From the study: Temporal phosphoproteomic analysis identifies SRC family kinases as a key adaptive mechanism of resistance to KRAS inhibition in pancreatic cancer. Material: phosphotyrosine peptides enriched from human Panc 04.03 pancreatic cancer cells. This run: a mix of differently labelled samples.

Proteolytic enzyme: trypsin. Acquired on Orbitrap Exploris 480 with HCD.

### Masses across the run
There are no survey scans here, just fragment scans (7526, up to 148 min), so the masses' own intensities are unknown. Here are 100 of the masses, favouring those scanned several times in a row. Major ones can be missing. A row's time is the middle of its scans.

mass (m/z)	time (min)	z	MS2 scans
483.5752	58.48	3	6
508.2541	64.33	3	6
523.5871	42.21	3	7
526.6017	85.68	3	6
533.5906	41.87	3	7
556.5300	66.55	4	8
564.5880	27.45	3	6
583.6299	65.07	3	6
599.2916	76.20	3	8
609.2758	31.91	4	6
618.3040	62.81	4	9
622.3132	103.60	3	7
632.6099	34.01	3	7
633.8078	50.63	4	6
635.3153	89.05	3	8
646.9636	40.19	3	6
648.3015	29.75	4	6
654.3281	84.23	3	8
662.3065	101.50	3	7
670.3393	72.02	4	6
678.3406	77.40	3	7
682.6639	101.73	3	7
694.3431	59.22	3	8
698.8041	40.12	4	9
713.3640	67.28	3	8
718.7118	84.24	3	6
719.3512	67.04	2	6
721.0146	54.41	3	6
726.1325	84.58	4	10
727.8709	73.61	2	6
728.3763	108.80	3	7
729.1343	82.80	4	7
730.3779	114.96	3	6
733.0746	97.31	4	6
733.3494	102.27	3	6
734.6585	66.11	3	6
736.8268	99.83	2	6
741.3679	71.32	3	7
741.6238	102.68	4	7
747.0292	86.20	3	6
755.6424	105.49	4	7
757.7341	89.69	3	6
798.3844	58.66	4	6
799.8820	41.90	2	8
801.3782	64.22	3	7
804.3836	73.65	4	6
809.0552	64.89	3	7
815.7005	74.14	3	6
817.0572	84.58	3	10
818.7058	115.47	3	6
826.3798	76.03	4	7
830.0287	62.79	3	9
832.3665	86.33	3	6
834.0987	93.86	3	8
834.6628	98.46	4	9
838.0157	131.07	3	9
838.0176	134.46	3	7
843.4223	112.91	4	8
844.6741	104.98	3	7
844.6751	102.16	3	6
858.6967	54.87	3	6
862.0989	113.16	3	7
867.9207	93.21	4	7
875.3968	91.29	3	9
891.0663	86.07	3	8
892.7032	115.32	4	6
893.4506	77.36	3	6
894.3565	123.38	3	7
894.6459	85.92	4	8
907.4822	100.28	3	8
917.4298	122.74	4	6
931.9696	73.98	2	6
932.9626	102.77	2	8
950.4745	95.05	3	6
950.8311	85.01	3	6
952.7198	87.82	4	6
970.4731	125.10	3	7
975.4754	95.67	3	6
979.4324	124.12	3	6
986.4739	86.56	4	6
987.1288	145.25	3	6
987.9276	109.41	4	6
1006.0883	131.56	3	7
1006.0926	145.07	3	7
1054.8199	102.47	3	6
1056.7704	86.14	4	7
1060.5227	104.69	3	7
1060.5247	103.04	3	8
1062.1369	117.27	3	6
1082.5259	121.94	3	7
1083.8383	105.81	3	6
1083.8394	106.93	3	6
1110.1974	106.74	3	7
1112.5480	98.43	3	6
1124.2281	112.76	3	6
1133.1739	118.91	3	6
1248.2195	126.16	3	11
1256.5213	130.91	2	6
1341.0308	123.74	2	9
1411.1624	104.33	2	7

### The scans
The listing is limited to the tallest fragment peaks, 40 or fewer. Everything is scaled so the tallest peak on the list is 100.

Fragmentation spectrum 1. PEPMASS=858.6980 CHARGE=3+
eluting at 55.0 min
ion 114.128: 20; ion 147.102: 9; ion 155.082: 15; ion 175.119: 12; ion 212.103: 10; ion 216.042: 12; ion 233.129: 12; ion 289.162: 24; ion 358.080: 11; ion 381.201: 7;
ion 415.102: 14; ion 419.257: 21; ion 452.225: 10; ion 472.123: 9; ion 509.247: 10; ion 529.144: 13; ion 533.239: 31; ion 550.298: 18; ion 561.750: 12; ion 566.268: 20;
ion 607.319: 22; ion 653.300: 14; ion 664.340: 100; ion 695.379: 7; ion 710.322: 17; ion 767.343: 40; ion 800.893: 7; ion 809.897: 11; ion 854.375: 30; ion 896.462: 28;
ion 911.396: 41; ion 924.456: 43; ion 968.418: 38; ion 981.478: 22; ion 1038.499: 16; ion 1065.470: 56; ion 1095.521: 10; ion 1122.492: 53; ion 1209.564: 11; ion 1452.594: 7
Candidates, best first:
- [TMTpro]-NMGGPYGGGNY[Phospho]GPGGSGGSGGYGGR [0.99]
From: Heterogeneous nuclear ribonucleoproteins A2/B1 (HNRNPA2B1, P22626)
Marked peaks: 664.340 b4, 1065.470 y13, 1122.492 y14, 924.456 b6, 911.396 y11, 767.343 y9, 968.418 y12, 533.239 y13++, 854.375 y10, 896.462 a6, 289.162 y3, 981.478 b7, 607.319 b3, 419.257 b1, 566.268 y6, 550.298 b2, 710.322 y8, 1038.499 b8, 155.082 int(GP), 653.300 y7, 415.102 int(GNY[Phospho]), 561.750 y14++, 216.042 imm(Y(ph)), 175.119 y1, 358.080 int(NY[Phospho]), 1209.564 b10, 1095.521 b9, 509.247 y5, 212.103 int(GGP), 452.225 y4, 472.123 int(GGNY[Phospho]), 1452.594 b11

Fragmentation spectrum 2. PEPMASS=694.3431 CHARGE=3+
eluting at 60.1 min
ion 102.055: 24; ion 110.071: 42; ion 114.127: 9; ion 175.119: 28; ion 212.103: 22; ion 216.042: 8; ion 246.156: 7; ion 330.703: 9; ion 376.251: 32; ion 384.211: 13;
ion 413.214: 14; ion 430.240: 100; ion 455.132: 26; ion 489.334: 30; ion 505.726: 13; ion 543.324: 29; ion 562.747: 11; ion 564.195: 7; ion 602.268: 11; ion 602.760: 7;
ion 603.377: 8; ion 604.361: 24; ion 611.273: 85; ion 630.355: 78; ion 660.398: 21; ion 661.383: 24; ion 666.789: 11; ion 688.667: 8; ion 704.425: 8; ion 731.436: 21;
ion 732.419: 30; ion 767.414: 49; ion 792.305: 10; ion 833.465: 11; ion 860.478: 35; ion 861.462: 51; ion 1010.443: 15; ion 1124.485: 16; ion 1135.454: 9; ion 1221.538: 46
Candidates, best first:
- [TMTpro]-ALNGAEPNY[Phospho]HSLPSAR [0.99]
From: Ragulator complex protein LAMTOR1 (LAMTOR1, Q6IAA8)
Marked peaks: 430.240 y4, 611.273 y10++, 630.355 y6, 767.414 y7, 1221.538 y10, 110.071 imm(H), 860.478 b6, 376.251 b1, 489.334 b2, 543.324 y5, 175.119 y1, 455.132 int(PNY[Phospho]), 102.055 imm(E), 212.103 int(PN), 660.398 b4, 731.436 b5, 1124.485 y9, 1010.443 y8, 413.214 y4-NH3, 505.726 y8++, 384.211 y7++, 666.789 y11-H2O++, 562.747 y9++, 602.268 y10-H2O++, 792.305 int(PNY[Phospho]HSL), 603.377 b3, 688.667 p-NH3+++, 216.042 imm(Y(ph)), 602.760 y10-NH3++, 246.156 y2

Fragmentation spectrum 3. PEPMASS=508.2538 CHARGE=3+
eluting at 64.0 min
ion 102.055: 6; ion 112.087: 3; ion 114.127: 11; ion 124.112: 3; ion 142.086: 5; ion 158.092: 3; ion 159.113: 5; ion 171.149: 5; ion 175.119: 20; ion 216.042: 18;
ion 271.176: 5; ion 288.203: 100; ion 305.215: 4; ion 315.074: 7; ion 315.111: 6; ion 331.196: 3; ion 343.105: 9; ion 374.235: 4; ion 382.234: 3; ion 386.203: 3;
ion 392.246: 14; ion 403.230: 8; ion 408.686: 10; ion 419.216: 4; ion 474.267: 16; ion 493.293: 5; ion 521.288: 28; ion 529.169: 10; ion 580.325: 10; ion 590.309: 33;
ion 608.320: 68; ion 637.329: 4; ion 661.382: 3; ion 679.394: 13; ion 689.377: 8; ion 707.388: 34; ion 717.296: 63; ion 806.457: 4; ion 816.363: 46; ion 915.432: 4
Candidates, best first:
- [TMTpro]-SESVVY[Phospho]ADIR [0.99]
From: Myelin protein zero-like protein 1 (MPZL1, O95297)
Marked peaks: 288.203 y2, 608.320 b3, 717.296 y5, 816.363 y6, 707.388 b4, 590.309 b3-H2O, 521.288 b2, 175.119 y1, 216.042 imm(Y(ph)), 474.267 y4, 392.246 b1, 679.394 a4, 529.169 int(VY[Phospho]AD), 408.686 y6++, 580.325 a3, 343.105 int(VY[Phospho]), 403.230 y3, 689.377 b4-H2O, 315.074 int(Y[Phospho]A), 315.111 int(VY[Phospho]-CO), 102.055 imm(E), 271.176 y2-NH3, 493.293 a2, 806.457 b5, 305.215 intact tag, 915.432 y7, 158.092 y1-NH3, 112.087 imm(R-NH3), 386.203 y3-NH3

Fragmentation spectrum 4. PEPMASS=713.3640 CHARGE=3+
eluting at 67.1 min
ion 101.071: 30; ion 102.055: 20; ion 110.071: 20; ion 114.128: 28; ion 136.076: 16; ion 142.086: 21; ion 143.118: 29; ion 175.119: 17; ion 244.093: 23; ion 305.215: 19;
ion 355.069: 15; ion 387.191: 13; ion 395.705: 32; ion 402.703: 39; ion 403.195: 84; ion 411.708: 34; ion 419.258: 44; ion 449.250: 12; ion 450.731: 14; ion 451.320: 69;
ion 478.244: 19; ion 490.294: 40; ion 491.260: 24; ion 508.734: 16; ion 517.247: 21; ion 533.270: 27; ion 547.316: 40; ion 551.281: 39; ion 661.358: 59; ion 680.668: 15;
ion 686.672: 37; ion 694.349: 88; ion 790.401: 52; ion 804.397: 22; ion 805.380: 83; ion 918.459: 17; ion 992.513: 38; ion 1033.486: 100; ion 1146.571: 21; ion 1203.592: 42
Candidates, best first:
- [TMTpro]-NAGNEQDLGIQY[Phospho]K[TMTpro] [0.99]
From: Catenin alpha-1 (CTNNA1, P35221)
Marked peaks: 1033.486 b7, 694.349 y2, 403.195 y3-NH3++, 805.380 y3-NH3, 451.320 y1, 661.358 b4, 790.401 b5, 419.258 b1, 1203.592 b9, 547.316 b3, 490.294 b2, 992.513 y5, 411.708 y3++, 101.071 imm(Q), 244.093 int(NE), 804.397 y3-H2O, 1146.571 b8, 102.055 imm(E), 305.215 intact tag, 918.459 b6, 136.076 imm(Y)

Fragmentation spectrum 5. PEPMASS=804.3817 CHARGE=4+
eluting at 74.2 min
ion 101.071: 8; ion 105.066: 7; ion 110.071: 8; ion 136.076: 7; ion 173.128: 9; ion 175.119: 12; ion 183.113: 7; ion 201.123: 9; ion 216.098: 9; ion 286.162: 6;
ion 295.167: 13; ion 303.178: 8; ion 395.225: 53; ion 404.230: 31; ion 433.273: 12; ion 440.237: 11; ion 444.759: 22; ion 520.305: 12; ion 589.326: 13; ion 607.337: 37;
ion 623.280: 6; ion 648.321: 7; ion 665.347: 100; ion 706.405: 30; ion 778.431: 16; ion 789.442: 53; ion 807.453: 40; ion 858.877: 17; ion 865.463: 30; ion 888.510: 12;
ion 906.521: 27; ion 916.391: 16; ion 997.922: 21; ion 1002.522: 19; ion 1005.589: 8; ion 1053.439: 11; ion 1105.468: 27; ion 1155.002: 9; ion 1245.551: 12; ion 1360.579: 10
Candidates, best first:
- [TMTpro]-QSSVTVVSQYDNLEDY[Phospho]HSLPQHQR [0.99]
From: Rho GTPase-activating protein 32 (ARHGAP32, A7KAX9)
Marked peaks: 665.347 y5, 789.442 b5-H2O, 807.453 b5, 607.337 b3, 706.405 b4, 865.463 y7, 906.521 b6, 1105.468 y17++, 997.922 y15++, 1002.522 y8, 858.877 y13++, 778.431 y6, 916.391 y14++, 589.326 b3-H2O, 1245.551 y9, 520.305 b2, 433.273 b1, 175.119 y1, 888.510 b6-H2O, 1053.439 y16-NH3++, 440.237 y3, 1360.579 y10, 216.098 int(SQ), 201.123 int(VT), 173.128 int(VT-CO), 1155.002 y18++, 1005.589 b7, 303.178 y2, 101.071 imm(Q), 110.071 imm(H), 183.113 int(VT-H2O), 136.076 imm(Y), 648.321 y5-NH3, 623.280 y9++

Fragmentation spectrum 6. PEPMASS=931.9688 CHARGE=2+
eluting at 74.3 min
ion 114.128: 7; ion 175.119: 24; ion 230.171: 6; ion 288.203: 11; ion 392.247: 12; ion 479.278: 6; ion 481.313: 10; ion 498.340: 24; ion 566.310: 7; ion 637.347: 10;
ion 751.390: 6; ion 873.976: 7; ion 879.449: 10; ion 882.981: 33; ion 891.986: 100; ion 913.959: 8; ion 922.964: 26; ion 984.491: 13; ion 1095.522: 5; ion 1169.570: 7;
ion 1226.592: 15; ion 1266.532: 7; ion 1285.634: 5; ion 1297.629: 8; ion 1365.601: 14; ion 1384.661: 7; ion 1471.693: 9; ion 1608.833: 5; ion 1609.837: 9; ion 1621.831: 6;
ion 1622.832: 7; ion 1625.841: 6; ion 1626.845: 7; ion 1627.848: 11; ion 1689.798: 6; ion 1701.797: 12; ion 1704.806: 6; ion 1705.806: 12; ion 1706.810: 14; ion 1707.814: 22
Candidates, best first:
- [TMTpro]-SSSAGGQGSY[Phospho]VPLLR [0.99]
From: Lipolysis-stimulated lipoprotein receptor (LSR, Q86X29)
Marked peaks: 882.981 p-H3PO4++, 922.964 p-H2O++, 175.119 y1, 498.340 y4, 1226.592 y11, 1365.601 b11, 984.491 y8, 392.247 b1, 288.203 y2, 481.313 y4-NH3, 879.449 b7, 637.347 b4, 1471.693 y14, 1297.629 y12, 1266.532 b10, 1384.661 y13, 1169.570 y10, 566.310 b3, 751.390 b6, 479.278 b2, 1095.522 y9-NH3

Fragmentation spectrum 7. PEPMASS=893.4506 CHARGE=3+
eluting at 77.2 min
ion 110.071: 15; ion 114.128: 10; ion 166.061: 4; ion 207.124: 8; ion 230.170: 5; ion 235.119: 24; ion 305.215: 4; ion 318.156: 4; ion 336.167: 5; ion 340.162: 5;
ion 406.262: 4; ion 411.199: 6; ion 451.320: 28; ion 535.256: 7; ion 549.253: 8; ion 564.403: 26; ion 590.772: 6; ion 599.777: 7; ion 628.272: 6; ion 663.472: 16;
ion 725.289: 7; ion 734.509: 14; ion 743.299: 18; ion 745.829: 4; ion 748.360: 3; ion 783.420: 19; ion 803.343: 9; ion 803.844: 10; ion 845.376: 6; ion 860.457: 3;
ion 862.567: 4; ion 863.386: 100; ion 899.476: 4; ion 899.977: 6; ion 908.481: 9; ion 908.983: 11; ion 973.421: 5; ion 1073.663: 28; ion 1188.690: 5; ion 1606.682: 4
Candidates, best first:
- [TMTpro]-TY[Phospho]VDPHTYEDPNQAVLK[TMTpro] [0.99]
From: Ephrin type-A receptor 2 (EPHA2, P29317)
Marked peaks: 863.386 b4, 451.320 y1, 1073.663 y7, 564.403 y2, 235.119 int(PH), 743.299 int(PHTYED), 663.472 y3, 110.071 imm(H), 734.509 y4, 908.983 y13++ isotope, 803.844 b10++ isotope, 908.481 y13++, 803.343 b10++, 549.253 b6++, 207.124 int(PH-CO), 599.777 b7++, 411.199 int(PNQA), 899.977 y13-H2O++ isotope, 590.772 b7-H2O++, 628.272 int(PHTYE), 845.376 b4-H2O, 340.162 int(PNQ), 1188.690 y8, 336.167 int(PHT), 305.215 intact tag, 745.829 b9++, 406.262 b1, 899.476 y13-H2O++, 862.567 y5, 318.156 int(PHT-H2O), 748.360 b3

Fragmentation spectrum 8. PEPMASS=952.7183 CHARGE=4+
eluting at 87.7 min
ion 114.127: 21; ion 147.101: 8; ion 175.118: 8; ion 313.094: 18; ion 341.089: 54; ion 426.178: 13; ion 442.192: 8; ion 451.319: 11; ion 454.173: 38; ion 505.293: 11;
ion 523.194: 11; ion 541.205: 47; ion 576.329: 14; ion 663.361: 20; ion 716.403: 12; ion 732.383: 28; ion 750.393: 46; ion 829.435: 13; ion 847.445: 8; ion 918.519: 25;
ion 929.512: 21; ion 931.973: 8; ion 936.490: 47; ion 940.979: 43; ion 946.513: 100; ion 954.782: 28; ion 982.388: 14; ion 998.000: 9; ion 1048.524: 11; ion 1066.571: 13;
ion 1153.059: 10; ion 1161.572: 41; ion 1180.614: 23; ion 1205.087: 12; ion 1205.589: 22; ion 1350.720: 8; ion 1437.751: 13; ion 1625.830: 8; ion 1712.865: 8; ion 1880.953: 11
Candidates, best first:
- [TMTpro]-AEASSPVPY[Phospho]LSPETNPASSTSAVNHNVNLTNVR [0.95]
From: Tight junction protein 1 (TJP1, Q07157)
Marked peaks: 946.513 b7, 341.089 int(PY[Phospho]), 541.205 int(PY[Phospho]LS), 750.393 b5, 940.979 y18++, 1161.572 y22++, 454.173 int(PY[Phospho]L), 732.383 b5-H2O, 954.782 y26+++, 918.519 a7, 1180.614 y10, 1205.589 y23++ isotope, 929.512 y8, 663.361 b4, 313.094 int(PY[Phospho]-CO), 576.329 b3, 829.435 b6-H2O, 1437.751 y13, 1066.571 y9, 1205.087 y23++, 716.403 y6, 505.293 b2, 1880.953 y18, 1048.524 y20++, 1153.059 y22-NH3++, 998.000 y19++, 1625.830 y15, 847.445 b6, 442.192 int(PETN), 1350.720 y12, 175.118 y1, 1712.865 y16, 931.973 y18-H2O++

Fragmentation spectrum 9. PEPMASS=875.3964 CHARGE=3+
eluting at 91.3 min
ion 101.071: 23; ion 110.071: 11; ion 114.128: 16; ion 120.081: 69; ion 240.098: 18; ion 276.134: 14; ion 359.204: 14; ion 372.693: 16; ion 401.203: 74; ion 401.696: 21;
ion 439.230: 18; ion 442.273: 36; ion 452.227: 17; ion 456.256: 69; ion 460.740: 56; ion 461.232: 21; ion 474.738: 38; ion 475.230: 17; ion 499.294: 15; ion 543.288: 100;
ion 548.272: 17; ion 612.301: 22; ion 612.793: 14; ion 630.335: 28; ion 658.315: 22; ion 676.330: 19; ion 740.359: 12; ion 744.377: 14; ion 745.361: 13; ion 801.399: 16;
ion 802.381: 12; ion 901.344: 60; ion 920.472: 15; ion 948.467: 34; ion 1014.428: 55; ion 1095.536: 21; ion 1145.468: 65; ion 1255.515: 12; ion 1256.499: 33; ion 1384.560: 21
Candidates, best first:
- [TMTpro]-HGMNGFFQQQMIY[Phospho]DSPPSR [0.99]
From: GRB2-associated-binding protein 1 (GAB1, Q13480)
Marked peaks: 543.288 y5, 401.203 b5++, 120.081 imm(F), 456.256 y4, 1145.468 y9, 901.344 y7, 1014.428 y8, 474.738 b6++, 442.273 b1, 948.467 b6, 1256.499 y10-NH3, 630.335 b3, 101.071 imm(Q), 658.315 y6, 612.301 b8++, 1095.536 b7, 1384.560 y11-NH3, 676.330 b9++, 439.230 y4-NH3, 548.272 b7++, 372.693 b4++, 801.399 b5, 920.472 a6, 499.294 b2, 359.204 y3, 276.134 int(FQ), 744.377 b4, 1255.515 y10-H2O, 740.359 b10++, 110.071 imm(H)

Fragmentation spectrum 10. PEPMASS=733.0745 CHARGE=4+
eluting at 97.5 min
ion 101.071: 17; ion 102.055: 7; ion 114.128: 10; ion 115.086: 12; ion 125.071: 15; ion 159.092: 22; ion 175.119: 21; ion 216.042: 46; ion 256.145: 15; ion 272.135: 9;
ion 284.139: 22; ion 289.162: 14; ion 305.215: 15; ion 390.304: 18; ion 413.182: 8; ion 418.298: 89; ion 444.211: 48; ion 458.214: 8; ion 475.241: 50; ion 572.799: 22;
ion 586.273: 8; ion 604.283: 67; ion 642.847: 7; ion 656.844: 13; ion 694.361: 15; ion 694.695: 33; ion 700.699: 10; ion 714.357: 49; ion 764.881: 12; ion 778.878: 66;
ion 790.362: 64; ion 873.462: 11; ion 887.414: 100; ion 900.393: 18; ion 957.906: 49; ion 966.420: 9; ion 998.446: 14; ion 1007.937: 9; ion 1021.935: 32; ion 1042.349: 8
Candidates, best first:
- [TMTpro]-LPQDDDRPADEY[Phospho]DQPWEWNR [0.99]
From: SH2 domain-containing adapter protein B (SHB, Q15464)
Marked peaks: 887.414 y6, 418.298 b1, 604.283 y4, 778.878 b11++, 790.362 y5, 475.241 y3, 957.906 b13++, 714.357 b10++, 444.211 y6++, 216.042 imm(Y(ph)), 1021.935 b14++, 572.799 b7++, 159.092 imm(W), 284.139 int(PW), 175.119 y1, 390.304 a1, 900.393 b12++, 101.071 imm(Q), 256.145 int(PW-CO), 305.215 intact tag, 998.446 y7-NH3, 289.162 y2, 656.844 b9++, 873.462 b5, 272.135 y2-NH3, 413.182 int(PWE), 586.273 y4-H2O, 458.214 y3-NH3, 102.055 imm(E)

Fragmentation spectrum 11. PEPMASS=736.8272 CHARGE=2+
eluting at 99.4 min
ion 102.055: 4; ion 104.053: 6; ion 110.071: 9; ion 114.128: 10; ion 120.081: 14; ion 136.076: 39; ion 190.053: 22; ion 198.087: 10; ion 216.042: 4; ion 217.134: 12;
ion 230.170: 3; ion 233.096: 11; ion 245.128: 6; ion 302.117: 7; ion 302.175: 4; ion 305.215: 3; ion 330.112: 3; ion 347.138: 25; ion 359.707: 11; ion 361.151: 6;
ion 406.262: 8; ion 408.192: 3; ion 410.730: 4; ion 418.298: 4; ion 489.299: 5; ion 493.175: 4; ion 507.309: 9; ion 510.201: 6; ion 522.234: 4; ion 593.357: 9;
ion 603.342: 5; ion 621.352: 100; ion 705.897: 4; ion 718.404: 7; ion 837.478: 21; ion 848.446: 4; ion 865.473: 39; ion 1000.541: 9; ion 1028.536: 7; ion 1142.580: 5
Candidates, best first:
- [TMTpro]-TTNPFYNT[Phospho]M [0.99]
From: Protein phosphatase Slingshot homolog 2 (SSH2, Q76I76)
Marked peaks: 621.352 b3, 865.473 b5, 136.076 imm(Y), 347.138 y3-H3PO4, 837.478 a5, 120.081 imm(F), 217.134 int(PF-CO), 233.096 y2-H3PO4, 1000.541 a6, 593.357 a3, 507.309 b2, 406.262 b1, 718.404 b4, 1028.536 b6, 510.201 y4-H3PO4, 104.053 imm(M), 245.128 int(PF), 489.299 b2-H2O, 1142.580 b7, 603.342 b3-H2O, 848.446 b5-NH3, 522.234 int(NPFY), 408.192 int(PFY), 305.215 intact tag

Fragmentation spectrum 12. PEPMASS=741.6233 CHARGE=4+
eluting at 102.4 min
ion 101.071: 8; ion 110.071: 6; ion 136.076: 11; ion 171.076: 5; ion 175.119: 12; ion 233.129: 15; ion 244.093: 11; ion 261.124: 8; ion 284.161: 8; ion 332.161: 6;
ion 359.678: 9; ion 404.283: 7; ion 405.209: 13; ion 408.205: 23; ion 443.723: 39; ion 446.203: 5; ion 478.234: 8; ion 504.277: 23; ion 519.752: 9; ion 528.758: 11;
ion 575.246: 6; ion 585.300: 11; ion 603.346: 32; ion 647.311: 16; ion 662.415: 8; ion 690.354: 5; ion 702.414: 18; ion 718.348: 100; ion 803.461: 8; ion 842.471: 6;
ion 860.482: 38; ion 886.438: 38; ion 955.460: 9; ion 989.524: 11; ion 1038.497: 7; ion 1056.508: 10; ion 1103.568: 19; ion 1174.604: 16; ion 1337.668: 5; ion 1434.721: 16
Candidates, best first:
- [TMTpro]-VY[Phospho]APASTLVDQPYANEGTVVVTER [0.99]
From: Desmoglein-2 (DSG2, Q14126)
Marked peaks: 718.348 b3, 860.482 y8, 886.438 b5, 603.346 y5, 504.277 y4, 1103.568 y10, 702.414 y6, 1174.604 y11, 1434.721 y13, 647.311 b2, 233.129 int(PY-CO), 405.209 y3, 175.119 y1, 136.076 imm(Y), 989.524 y9, 244.093 int(DQ), 1056.508 b7-H2O, 955.460 b6-H2O, 803.461 y7, 261.124 int(PY), 101.071 imm(Q), 404.283 b1, 842.471 y8-H2O, 332.161 int(PYA), 575.246 int(PYANE), 690.354 a3, 446.203 int(PYAN), 1337.668 y12

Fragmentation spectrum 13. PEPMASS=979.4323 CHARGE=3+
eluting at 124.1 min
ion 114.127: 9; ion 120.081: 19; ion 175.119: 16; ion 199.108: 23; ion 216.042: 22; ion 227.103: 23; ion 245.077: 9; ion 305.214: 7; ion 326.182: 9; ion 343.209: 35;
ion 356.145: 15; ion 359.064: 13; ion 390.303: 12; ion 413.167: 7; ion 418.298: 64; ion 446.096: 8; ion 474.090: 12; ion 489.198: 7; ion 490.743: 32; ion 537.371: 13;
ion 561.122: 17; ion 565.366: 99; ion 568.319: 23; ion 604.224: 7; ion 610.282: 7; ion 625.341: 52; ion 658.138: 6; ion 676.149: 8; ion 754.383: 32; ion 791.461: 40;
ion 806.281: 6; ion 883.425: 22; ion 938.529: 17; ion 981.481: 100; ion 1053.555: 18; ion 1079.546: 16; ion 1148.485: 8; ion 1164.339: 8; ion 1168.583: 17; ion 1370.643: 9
Candidates, best first:
- [TMTpro]-LFPEFDDSDY[Phospho]DEVPEEGPGAPAR [0.98]
From: Arf-GAP with Rho-GAP domain, ANK repeat and PH domain-containing protein 1 (ARAP1, Q96P48)
Marked peaks: 565.366 b2, 418.298 b1, 625.341 y7, 791.461 b4, 343.209 y3, 490.743 y10++, 754.383 y8, 568.319 y6, 227.103 int(PE), 199.108 int(PE-CO), 883.425 y9, 216.042 imm(Y(ph)), 120.081 imm(F), 1053.555 b6, 938.529 b5, 1168.583 b7, 561.122 int(DSDY[Phospho]), 175.119 y1, 1079.546 y11, 356.145 int(PEE), 537.371 a2, 359.064 int(DY[Phospho]), 390.303 a1, 474.090 int(DY[Phospho]D), 326.182 y3-NH3, 245.077 int(DE), 1370.643 b9, 446.096 int(SDY[Phospho]), 305.214 intact tag, 413.167 int(PEEG), 489.198 int(PEFD), 604.224 int(PEFDD)

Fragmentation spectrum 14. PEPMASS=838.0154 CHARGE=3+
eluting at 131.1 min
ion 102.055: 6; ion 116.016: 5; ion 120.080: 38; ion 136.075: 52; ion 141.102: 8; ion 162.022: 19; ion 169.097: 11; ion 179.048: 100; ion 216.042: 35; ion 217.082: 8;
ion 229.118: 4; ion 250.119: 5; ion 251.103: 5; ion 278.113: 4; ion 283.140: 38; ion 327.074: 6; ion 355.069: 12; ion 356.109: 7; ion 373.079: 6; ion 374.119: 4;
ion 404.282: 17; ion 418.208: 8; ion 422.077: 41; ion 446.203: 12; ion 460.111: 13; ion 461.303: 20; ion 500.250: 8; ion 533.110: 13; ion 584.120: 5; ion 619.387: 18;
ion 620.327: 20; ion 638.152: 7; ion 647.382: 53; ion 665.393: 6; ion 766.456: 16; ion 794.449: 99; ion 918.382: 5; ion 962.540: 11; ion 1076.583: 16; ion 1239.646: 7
Candidates, best first:
- [TMTpro]-VGWFPANYVEEDYSEY[Phospho]C[Carbamidomethyl] [0.99]
From: Proto-oncogene vav (VAV1, P15498)
Marked peaks: 179.048 y1, 794.449 b4, 647.382 b3, 136.075 imm(Y), 422.077 y2, 120.080 imm(F), 283.140 int(PAN), 216.042 imm(Y(ph)), 461.303 b2, 619.387 a3, 404.282 b1, 1076.583 b7, 766.456 a4, 533.110 y3-H2O, 460.111 int(SEY[Phospho]), 446.203 int(PANY), 355.069 int(EY[Phospho]-H2O), 169.097 int(PA), 962.540 b6, 217.082 int(SE), 141.102 int(PA-CO), 356.109 int(EED-H2O), 638.152 y4, 1239.646 b8, 102.055 imm(E), 373.079 int(EY[Phospho]), 251.103 int(YS), 250.119 int(NY-CO), 374.119 int(EED), 278.113 int(NY), 229.118 int(VE)

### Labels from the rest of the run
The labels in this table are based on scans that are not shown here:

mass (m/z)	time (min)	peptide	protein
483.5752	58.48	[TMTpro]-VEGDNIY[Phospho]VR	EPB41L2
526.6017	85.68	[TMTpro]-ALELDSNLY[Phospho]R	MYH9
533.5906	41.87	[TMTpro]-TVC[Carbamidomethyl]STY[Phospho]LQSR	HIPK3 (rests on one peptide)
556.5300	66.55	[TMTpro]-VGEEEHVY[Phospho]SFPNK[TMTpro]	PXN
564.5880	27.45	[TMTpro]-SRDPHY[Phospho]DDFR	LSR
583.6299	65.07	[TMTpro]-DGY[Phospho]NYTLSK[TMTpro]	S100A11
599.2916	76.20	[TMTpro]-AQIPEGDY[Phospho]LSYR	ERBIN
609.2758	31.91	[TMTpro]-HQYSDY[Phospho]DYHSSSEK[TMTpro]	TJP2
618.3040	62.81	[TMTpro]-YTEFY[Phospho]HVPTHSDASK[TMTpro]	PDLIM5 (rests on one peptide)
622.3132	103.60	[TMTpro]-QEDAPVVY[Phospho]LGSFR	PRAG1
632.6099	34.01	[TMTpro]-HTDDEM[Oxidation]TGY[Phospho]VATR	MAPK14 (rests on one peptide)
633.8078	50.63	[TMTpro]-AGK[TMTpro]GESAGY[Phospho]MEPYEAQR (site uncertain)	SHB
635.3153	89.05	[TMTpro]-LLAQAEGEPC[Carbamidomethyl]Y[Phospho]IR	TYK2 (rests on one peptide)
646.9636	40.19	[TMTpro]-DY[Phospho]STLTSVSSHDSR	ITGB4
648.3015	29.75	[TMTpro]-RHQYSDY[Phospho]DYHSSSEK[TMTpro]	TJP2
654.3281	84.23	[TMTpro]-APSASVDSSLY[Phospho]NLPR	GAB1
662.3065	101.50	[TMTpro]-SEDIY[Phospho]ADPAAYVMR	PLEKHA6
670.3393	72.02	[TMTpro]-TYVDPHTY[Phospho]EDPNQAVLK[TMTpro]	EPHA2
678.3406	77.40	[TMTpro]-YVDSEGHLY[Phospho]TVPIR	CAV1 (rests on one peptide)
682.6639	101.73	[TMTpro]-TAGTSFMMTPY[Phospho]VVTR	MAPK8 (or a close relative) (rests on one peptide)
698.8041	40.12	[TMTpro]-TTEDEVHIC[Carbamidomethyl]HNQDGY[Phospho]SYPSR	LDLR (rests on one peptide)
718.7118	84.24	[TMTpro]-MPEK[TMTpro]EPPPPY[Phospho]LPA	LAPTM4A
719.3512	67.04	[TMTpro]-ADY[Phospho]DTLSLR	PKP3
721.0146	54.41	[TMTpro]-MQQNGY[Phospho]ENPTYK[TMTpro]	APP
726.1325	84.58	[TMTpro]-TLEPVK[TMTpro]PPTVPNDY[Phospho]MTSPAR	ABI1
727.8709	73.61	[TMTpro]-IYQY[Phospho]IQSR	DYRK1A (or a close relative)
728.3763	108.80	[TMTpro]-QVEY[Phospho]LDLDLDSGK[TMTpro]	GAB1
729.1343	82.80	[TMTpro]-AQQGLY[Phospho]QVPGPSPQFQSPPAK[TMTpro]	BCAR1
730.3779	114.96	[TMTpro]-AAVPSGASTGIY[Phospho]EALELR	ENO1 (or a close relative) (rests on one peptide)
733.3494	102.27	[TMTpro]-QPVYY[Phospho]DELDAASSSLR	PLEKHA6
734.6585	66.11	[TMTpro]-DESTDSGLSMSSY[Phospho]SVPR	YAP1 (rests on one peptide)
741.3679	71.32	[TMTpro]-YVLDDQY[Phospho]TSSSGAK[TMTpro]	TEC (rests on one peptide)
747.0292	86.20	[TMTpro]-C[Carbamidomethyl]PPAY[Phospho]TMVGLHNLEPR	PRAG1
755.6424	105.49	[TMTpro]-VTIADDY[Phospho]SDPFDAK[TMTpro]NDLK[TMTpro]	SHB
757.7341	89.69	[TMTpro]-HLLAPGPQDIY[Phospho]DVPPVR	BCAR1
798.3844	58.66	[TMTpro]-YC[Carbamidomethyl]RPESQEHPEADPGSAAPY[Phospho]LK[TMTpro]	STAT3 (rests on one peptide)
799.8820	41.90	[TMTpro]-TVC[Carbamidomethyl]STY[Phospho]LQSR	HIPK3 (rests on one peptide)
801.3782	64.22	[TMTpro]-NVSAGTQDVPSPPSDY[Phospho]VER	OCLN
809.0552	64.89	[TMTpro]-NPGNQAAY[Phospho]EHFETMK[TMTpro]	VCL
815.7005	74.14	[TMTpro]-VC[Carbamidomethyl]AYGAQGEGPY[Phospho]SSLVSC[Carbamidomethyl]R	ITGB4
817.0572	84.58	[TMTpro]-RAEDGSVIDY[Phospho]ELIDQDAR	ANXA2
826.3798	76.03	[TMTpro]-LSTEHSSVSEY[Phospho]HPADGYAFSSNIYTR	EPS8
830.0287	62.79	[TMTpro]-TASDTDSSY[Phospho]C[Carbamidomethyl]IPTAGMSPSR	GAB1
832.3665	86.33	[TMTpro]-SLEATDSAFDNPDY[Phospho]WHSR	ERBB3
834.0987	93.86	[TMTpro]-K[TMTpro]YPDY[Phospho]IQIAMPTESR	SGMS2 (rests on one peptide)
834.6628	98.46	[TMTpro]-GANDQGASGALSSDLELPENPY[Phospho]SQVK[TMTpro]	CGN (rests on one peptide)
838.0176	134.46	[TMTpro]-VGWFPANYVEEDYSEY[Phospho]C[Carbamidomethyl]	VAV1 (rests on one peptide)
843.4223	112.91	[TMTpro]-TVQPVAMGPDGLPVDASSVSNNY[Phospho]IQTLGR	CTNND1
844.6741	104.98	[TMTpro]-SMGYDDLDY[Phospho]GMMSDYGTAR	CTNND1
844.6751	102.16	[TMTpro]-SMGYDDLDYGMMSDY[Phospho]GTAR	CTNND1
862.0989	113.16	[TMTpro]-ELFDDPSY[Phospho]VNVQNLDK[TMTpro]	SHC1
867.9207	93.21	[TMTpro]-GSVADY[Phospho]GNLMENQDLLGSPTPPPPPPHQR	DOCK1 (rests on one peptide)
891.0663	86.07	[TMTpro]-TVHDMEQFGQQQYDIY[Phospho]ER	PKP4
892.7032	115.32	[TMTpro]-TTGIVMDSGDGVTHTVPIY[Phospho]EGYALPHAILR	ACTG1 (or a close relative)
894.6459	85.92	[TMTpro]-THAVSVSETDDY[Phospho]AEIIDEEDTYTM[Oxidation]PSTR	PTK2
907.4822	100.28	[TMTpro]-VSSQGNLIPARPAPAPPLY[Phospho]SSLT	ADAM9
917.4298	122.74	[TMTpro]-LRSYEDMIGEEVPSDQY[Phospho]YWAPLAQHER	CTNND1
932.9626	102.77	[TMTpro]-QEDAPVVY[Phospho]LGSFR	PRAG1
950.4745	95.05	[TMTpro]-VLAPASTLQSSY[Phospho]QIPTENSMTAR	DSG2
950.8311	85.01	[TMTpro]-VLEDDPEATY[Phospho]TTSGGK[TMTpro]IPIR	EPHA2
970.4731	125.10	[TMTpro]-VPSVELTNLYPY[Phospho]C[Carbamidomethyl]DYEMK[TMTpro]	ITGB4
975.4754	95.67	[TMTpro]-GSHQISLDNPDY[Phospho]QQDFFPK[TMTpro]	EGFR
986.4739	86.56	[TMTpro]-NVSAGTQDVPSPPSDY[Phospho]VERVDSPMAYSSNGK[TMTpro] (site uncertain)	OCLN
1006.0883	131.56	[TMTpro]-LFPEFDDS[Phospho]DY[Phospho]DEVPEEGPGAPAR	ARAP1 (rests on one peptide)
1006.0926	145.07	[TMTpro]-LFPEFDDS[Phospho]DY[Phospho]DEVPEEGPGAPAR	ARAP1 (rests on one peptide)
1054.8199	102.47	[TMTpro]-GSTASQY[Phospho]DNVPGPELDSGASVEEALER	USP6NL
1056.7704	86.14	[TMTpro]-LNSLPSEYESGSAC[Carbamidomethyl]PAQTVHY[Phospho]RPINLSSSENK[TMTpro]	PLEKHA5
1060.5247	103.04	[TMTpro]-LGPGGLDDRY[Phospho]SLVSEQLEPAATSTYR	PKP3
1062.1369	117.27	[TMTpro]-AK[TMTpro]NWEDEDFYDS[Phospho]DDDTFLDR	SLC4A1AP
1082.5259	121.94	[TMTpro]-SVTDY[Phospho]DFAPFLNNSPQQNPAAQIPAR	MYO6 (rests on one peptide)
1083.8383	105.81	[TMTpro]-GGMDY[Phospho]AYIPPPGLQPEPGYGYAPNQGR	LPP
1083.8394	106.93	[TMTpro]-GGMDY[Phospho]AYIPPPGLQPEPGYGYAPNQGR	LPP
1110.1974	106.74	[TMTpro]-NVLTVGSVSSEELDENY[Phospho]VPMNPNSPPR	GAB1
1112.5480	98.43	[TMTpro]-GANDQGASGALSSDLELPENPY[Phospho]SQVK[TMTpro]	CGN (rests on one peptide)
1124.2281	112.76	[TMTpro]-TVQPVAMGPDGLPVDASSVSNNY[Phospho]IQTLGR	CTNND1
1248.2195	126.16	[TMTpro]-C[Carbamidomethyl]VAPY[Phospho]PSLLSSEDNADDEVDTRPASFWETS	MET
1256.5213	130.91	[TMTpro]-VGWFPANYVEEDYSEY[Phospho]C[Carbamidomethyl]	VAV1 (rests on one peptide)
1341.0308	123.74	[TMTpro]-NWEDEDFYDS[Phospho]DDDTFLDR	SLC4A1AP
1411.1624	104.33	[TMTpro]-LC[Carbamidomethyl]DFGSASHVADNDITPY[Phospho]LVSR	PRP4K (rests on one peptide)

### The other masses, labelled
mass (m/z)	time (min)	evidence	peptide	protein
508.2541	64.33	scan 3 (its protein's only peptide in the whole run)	[TMTpro]-SESVVY[Phospho]ADIR	MPZL1 (rests on one peptide)
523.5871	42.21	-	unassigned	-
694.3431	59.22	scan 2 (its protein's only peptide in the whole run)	[TMTpro]-ALNGAEPNY[Phospho]HSLPSAR	LAMTOR1 (rests on one peptide)
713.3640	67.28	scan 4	[TMTpro]-NAGNEQDLGIQY[Phospho]K[TMTpro]	CTNNA1
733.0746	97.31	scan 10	[TMTpro]-LPQDDDRPADEY[Phospho]DQPWEWNR	SHB
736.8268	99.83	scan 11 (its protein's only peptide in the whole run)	[TMTpro]-TTNPFYNT[Phospho]M	SSH2 (rests on one peptide)
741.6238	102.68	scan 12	[TMTpro]-VY[Phospho]APASTLVDQPYANEGTVVVTER	DSG2
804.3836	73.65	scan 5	[TMTpro]-QSSVTVVSQYDNLEDY[Phospho]HSLPQHQR	ARHGAP32
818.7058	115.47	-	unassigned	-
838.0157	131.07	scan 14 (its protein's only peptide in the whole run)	[TMTpro]-VGWFPANYVEEDYSEY[Phospho]C[Carbamidomethyl]	VAV1 (rests on one peptide)
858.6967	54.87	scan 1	[TMTpro]-NMGGPYGGGNY[Phospho]GPGGSGGSGGYGGR	HNRNPA2B1
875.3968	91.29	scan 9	[TMTpro]-HGMNGFFQQQMIY[Phospho]DSPPSR	GAB1
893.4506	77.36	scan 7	[TMTpro]-TY[Phospho]VDPHTYEDPNQAVLK[TMTpro]	EPHA2
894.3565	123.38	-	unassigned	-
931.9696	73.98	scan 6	[TMTpro]-SSSAGGQGSY[Phospho]VPLLR	LSR
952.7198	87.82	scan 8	[TMTpro]-AEASSPVPY[Phospho]LSPETNPASSTSAVNHNVNLTNVR	TJP1
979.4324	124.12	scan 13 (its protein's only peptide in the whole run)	[TMTpro]-LFPEFDDSDY[Phospho]DEVPEEGPGAPAR	ARAP1 (rests on one peptide)
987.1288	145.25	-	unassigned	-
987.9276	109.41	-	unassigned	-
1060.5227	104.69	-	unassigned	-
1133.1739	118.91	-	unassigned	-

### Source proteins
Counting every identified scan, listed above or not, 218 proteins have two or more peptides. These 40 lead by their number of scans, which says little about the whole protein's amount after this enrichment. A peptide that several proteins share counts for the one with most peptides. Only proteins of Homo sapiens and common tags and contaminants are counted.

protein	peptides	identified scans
Catenin delta-1 (CTNND1, O60716)	17	277
Neuroblast differentiation-associated protein AHNAK (AHNAK, Q09666)	15	223
Retinoic acid-induced protein 3 (GPRC5A, Q8NFJ5)	3	188
Focal adhesion kinase 1 (PTK2, Q05397)	3	148
Cyclin-dependent kinase 1 (CDK1, P06493)	2	141
GRB2-associated-binding protein 1 (GAB1, Q13480)	12	129
Plakophilin-3 (PKP3, Q9Y446)	6	110
Tight junction protein 1 (TJP1, Q07157)	19	103
Breast cancer anti-estrogen resistance protein 1 (BCAR1, P56945)	11	91
SH2 domain-containing adapter protein B (SHB, Q15464)	9	90
Annexin A2 (ANXA2, P07355)	11	84
Hepatocyte growth factor receptor (MET, P08581)	4	64
Pleckstrin homology domain-containing family A member 6 (PLEKHA6, Q9Y2H5)	9	58
Actin filament-associated protein 1-like 2 (AFAP1L2, Q8N4X5)	7	58
Ephrin type-A receptor 2 (EPHA2, P29317)	8	56
Kanadaptin (SLC4A1AP, Q9BWU0)	3	53
Glycogen synthase kinase-3 beta (GSK3B, P49841) (or a close relative)	2	51
Integrin beta-4 (ITGB4, P16144)	6	49
Paxillin (PXN, P49023)	3	48
Actin, cytoplasmic 2 (ACTG1, P63261) (or a close relative)	10	46
Partitioning defective 3 homolog (PARD3, Q8TEW0)	8	46
Inactive tyrosine-protein kinase PRAG1 (PRAG1, Q86YV5)	6	46
Lipoma-preferred partner (LPP, Q93052)	5	46
Erbin (ERBIN, Q96RT1)	10	43
Tight junction protein 2 (TJP2, Q9UDY2)	10	43
Lipolysis-stimulated lipoprotein receptor (LSR, Q86X29)	7	42
Phosphatidylinositol 3,4,5-trisphosphate 5-phosphatase 2 (INPPL1, O15357)	6	42
Tensin-3 (TNS3, Q68CZ2)	6	42
Pleckstrin homology domain-containing family A member 7 (PLEKHA7, Q6IQ23)	11	41
Desmoglein-2 (DSG2, Q14126)	4	41
Keratin, type I cytoskeletal 19 (KRT19, P08727)	5	40
Plakophilin-4 (PKP4, Q99569)	9	39
Epidermal growth factor receptor (EGFR, P00533)	6	39
Tyrosine-protein phosphatase non-receptor type 11 (PTPN11, Q06124)	3	37
Keratin, type II cytoskeletal 8 (KRT8, P05787)	8	36
SHC-transforming protein 1 (SHC1, P29353)	3	35
GRB2-associated-binding protein 2 (GAB2, Q9UQC2)	5	32
Tyrosine-protein kinase Lyn (LYN, P07948)	5	32
Afadin (AFDN, P55196)	8	31
Rho GTPase-activating protein 32 (ARHGAP32, A7KAX9)	8	31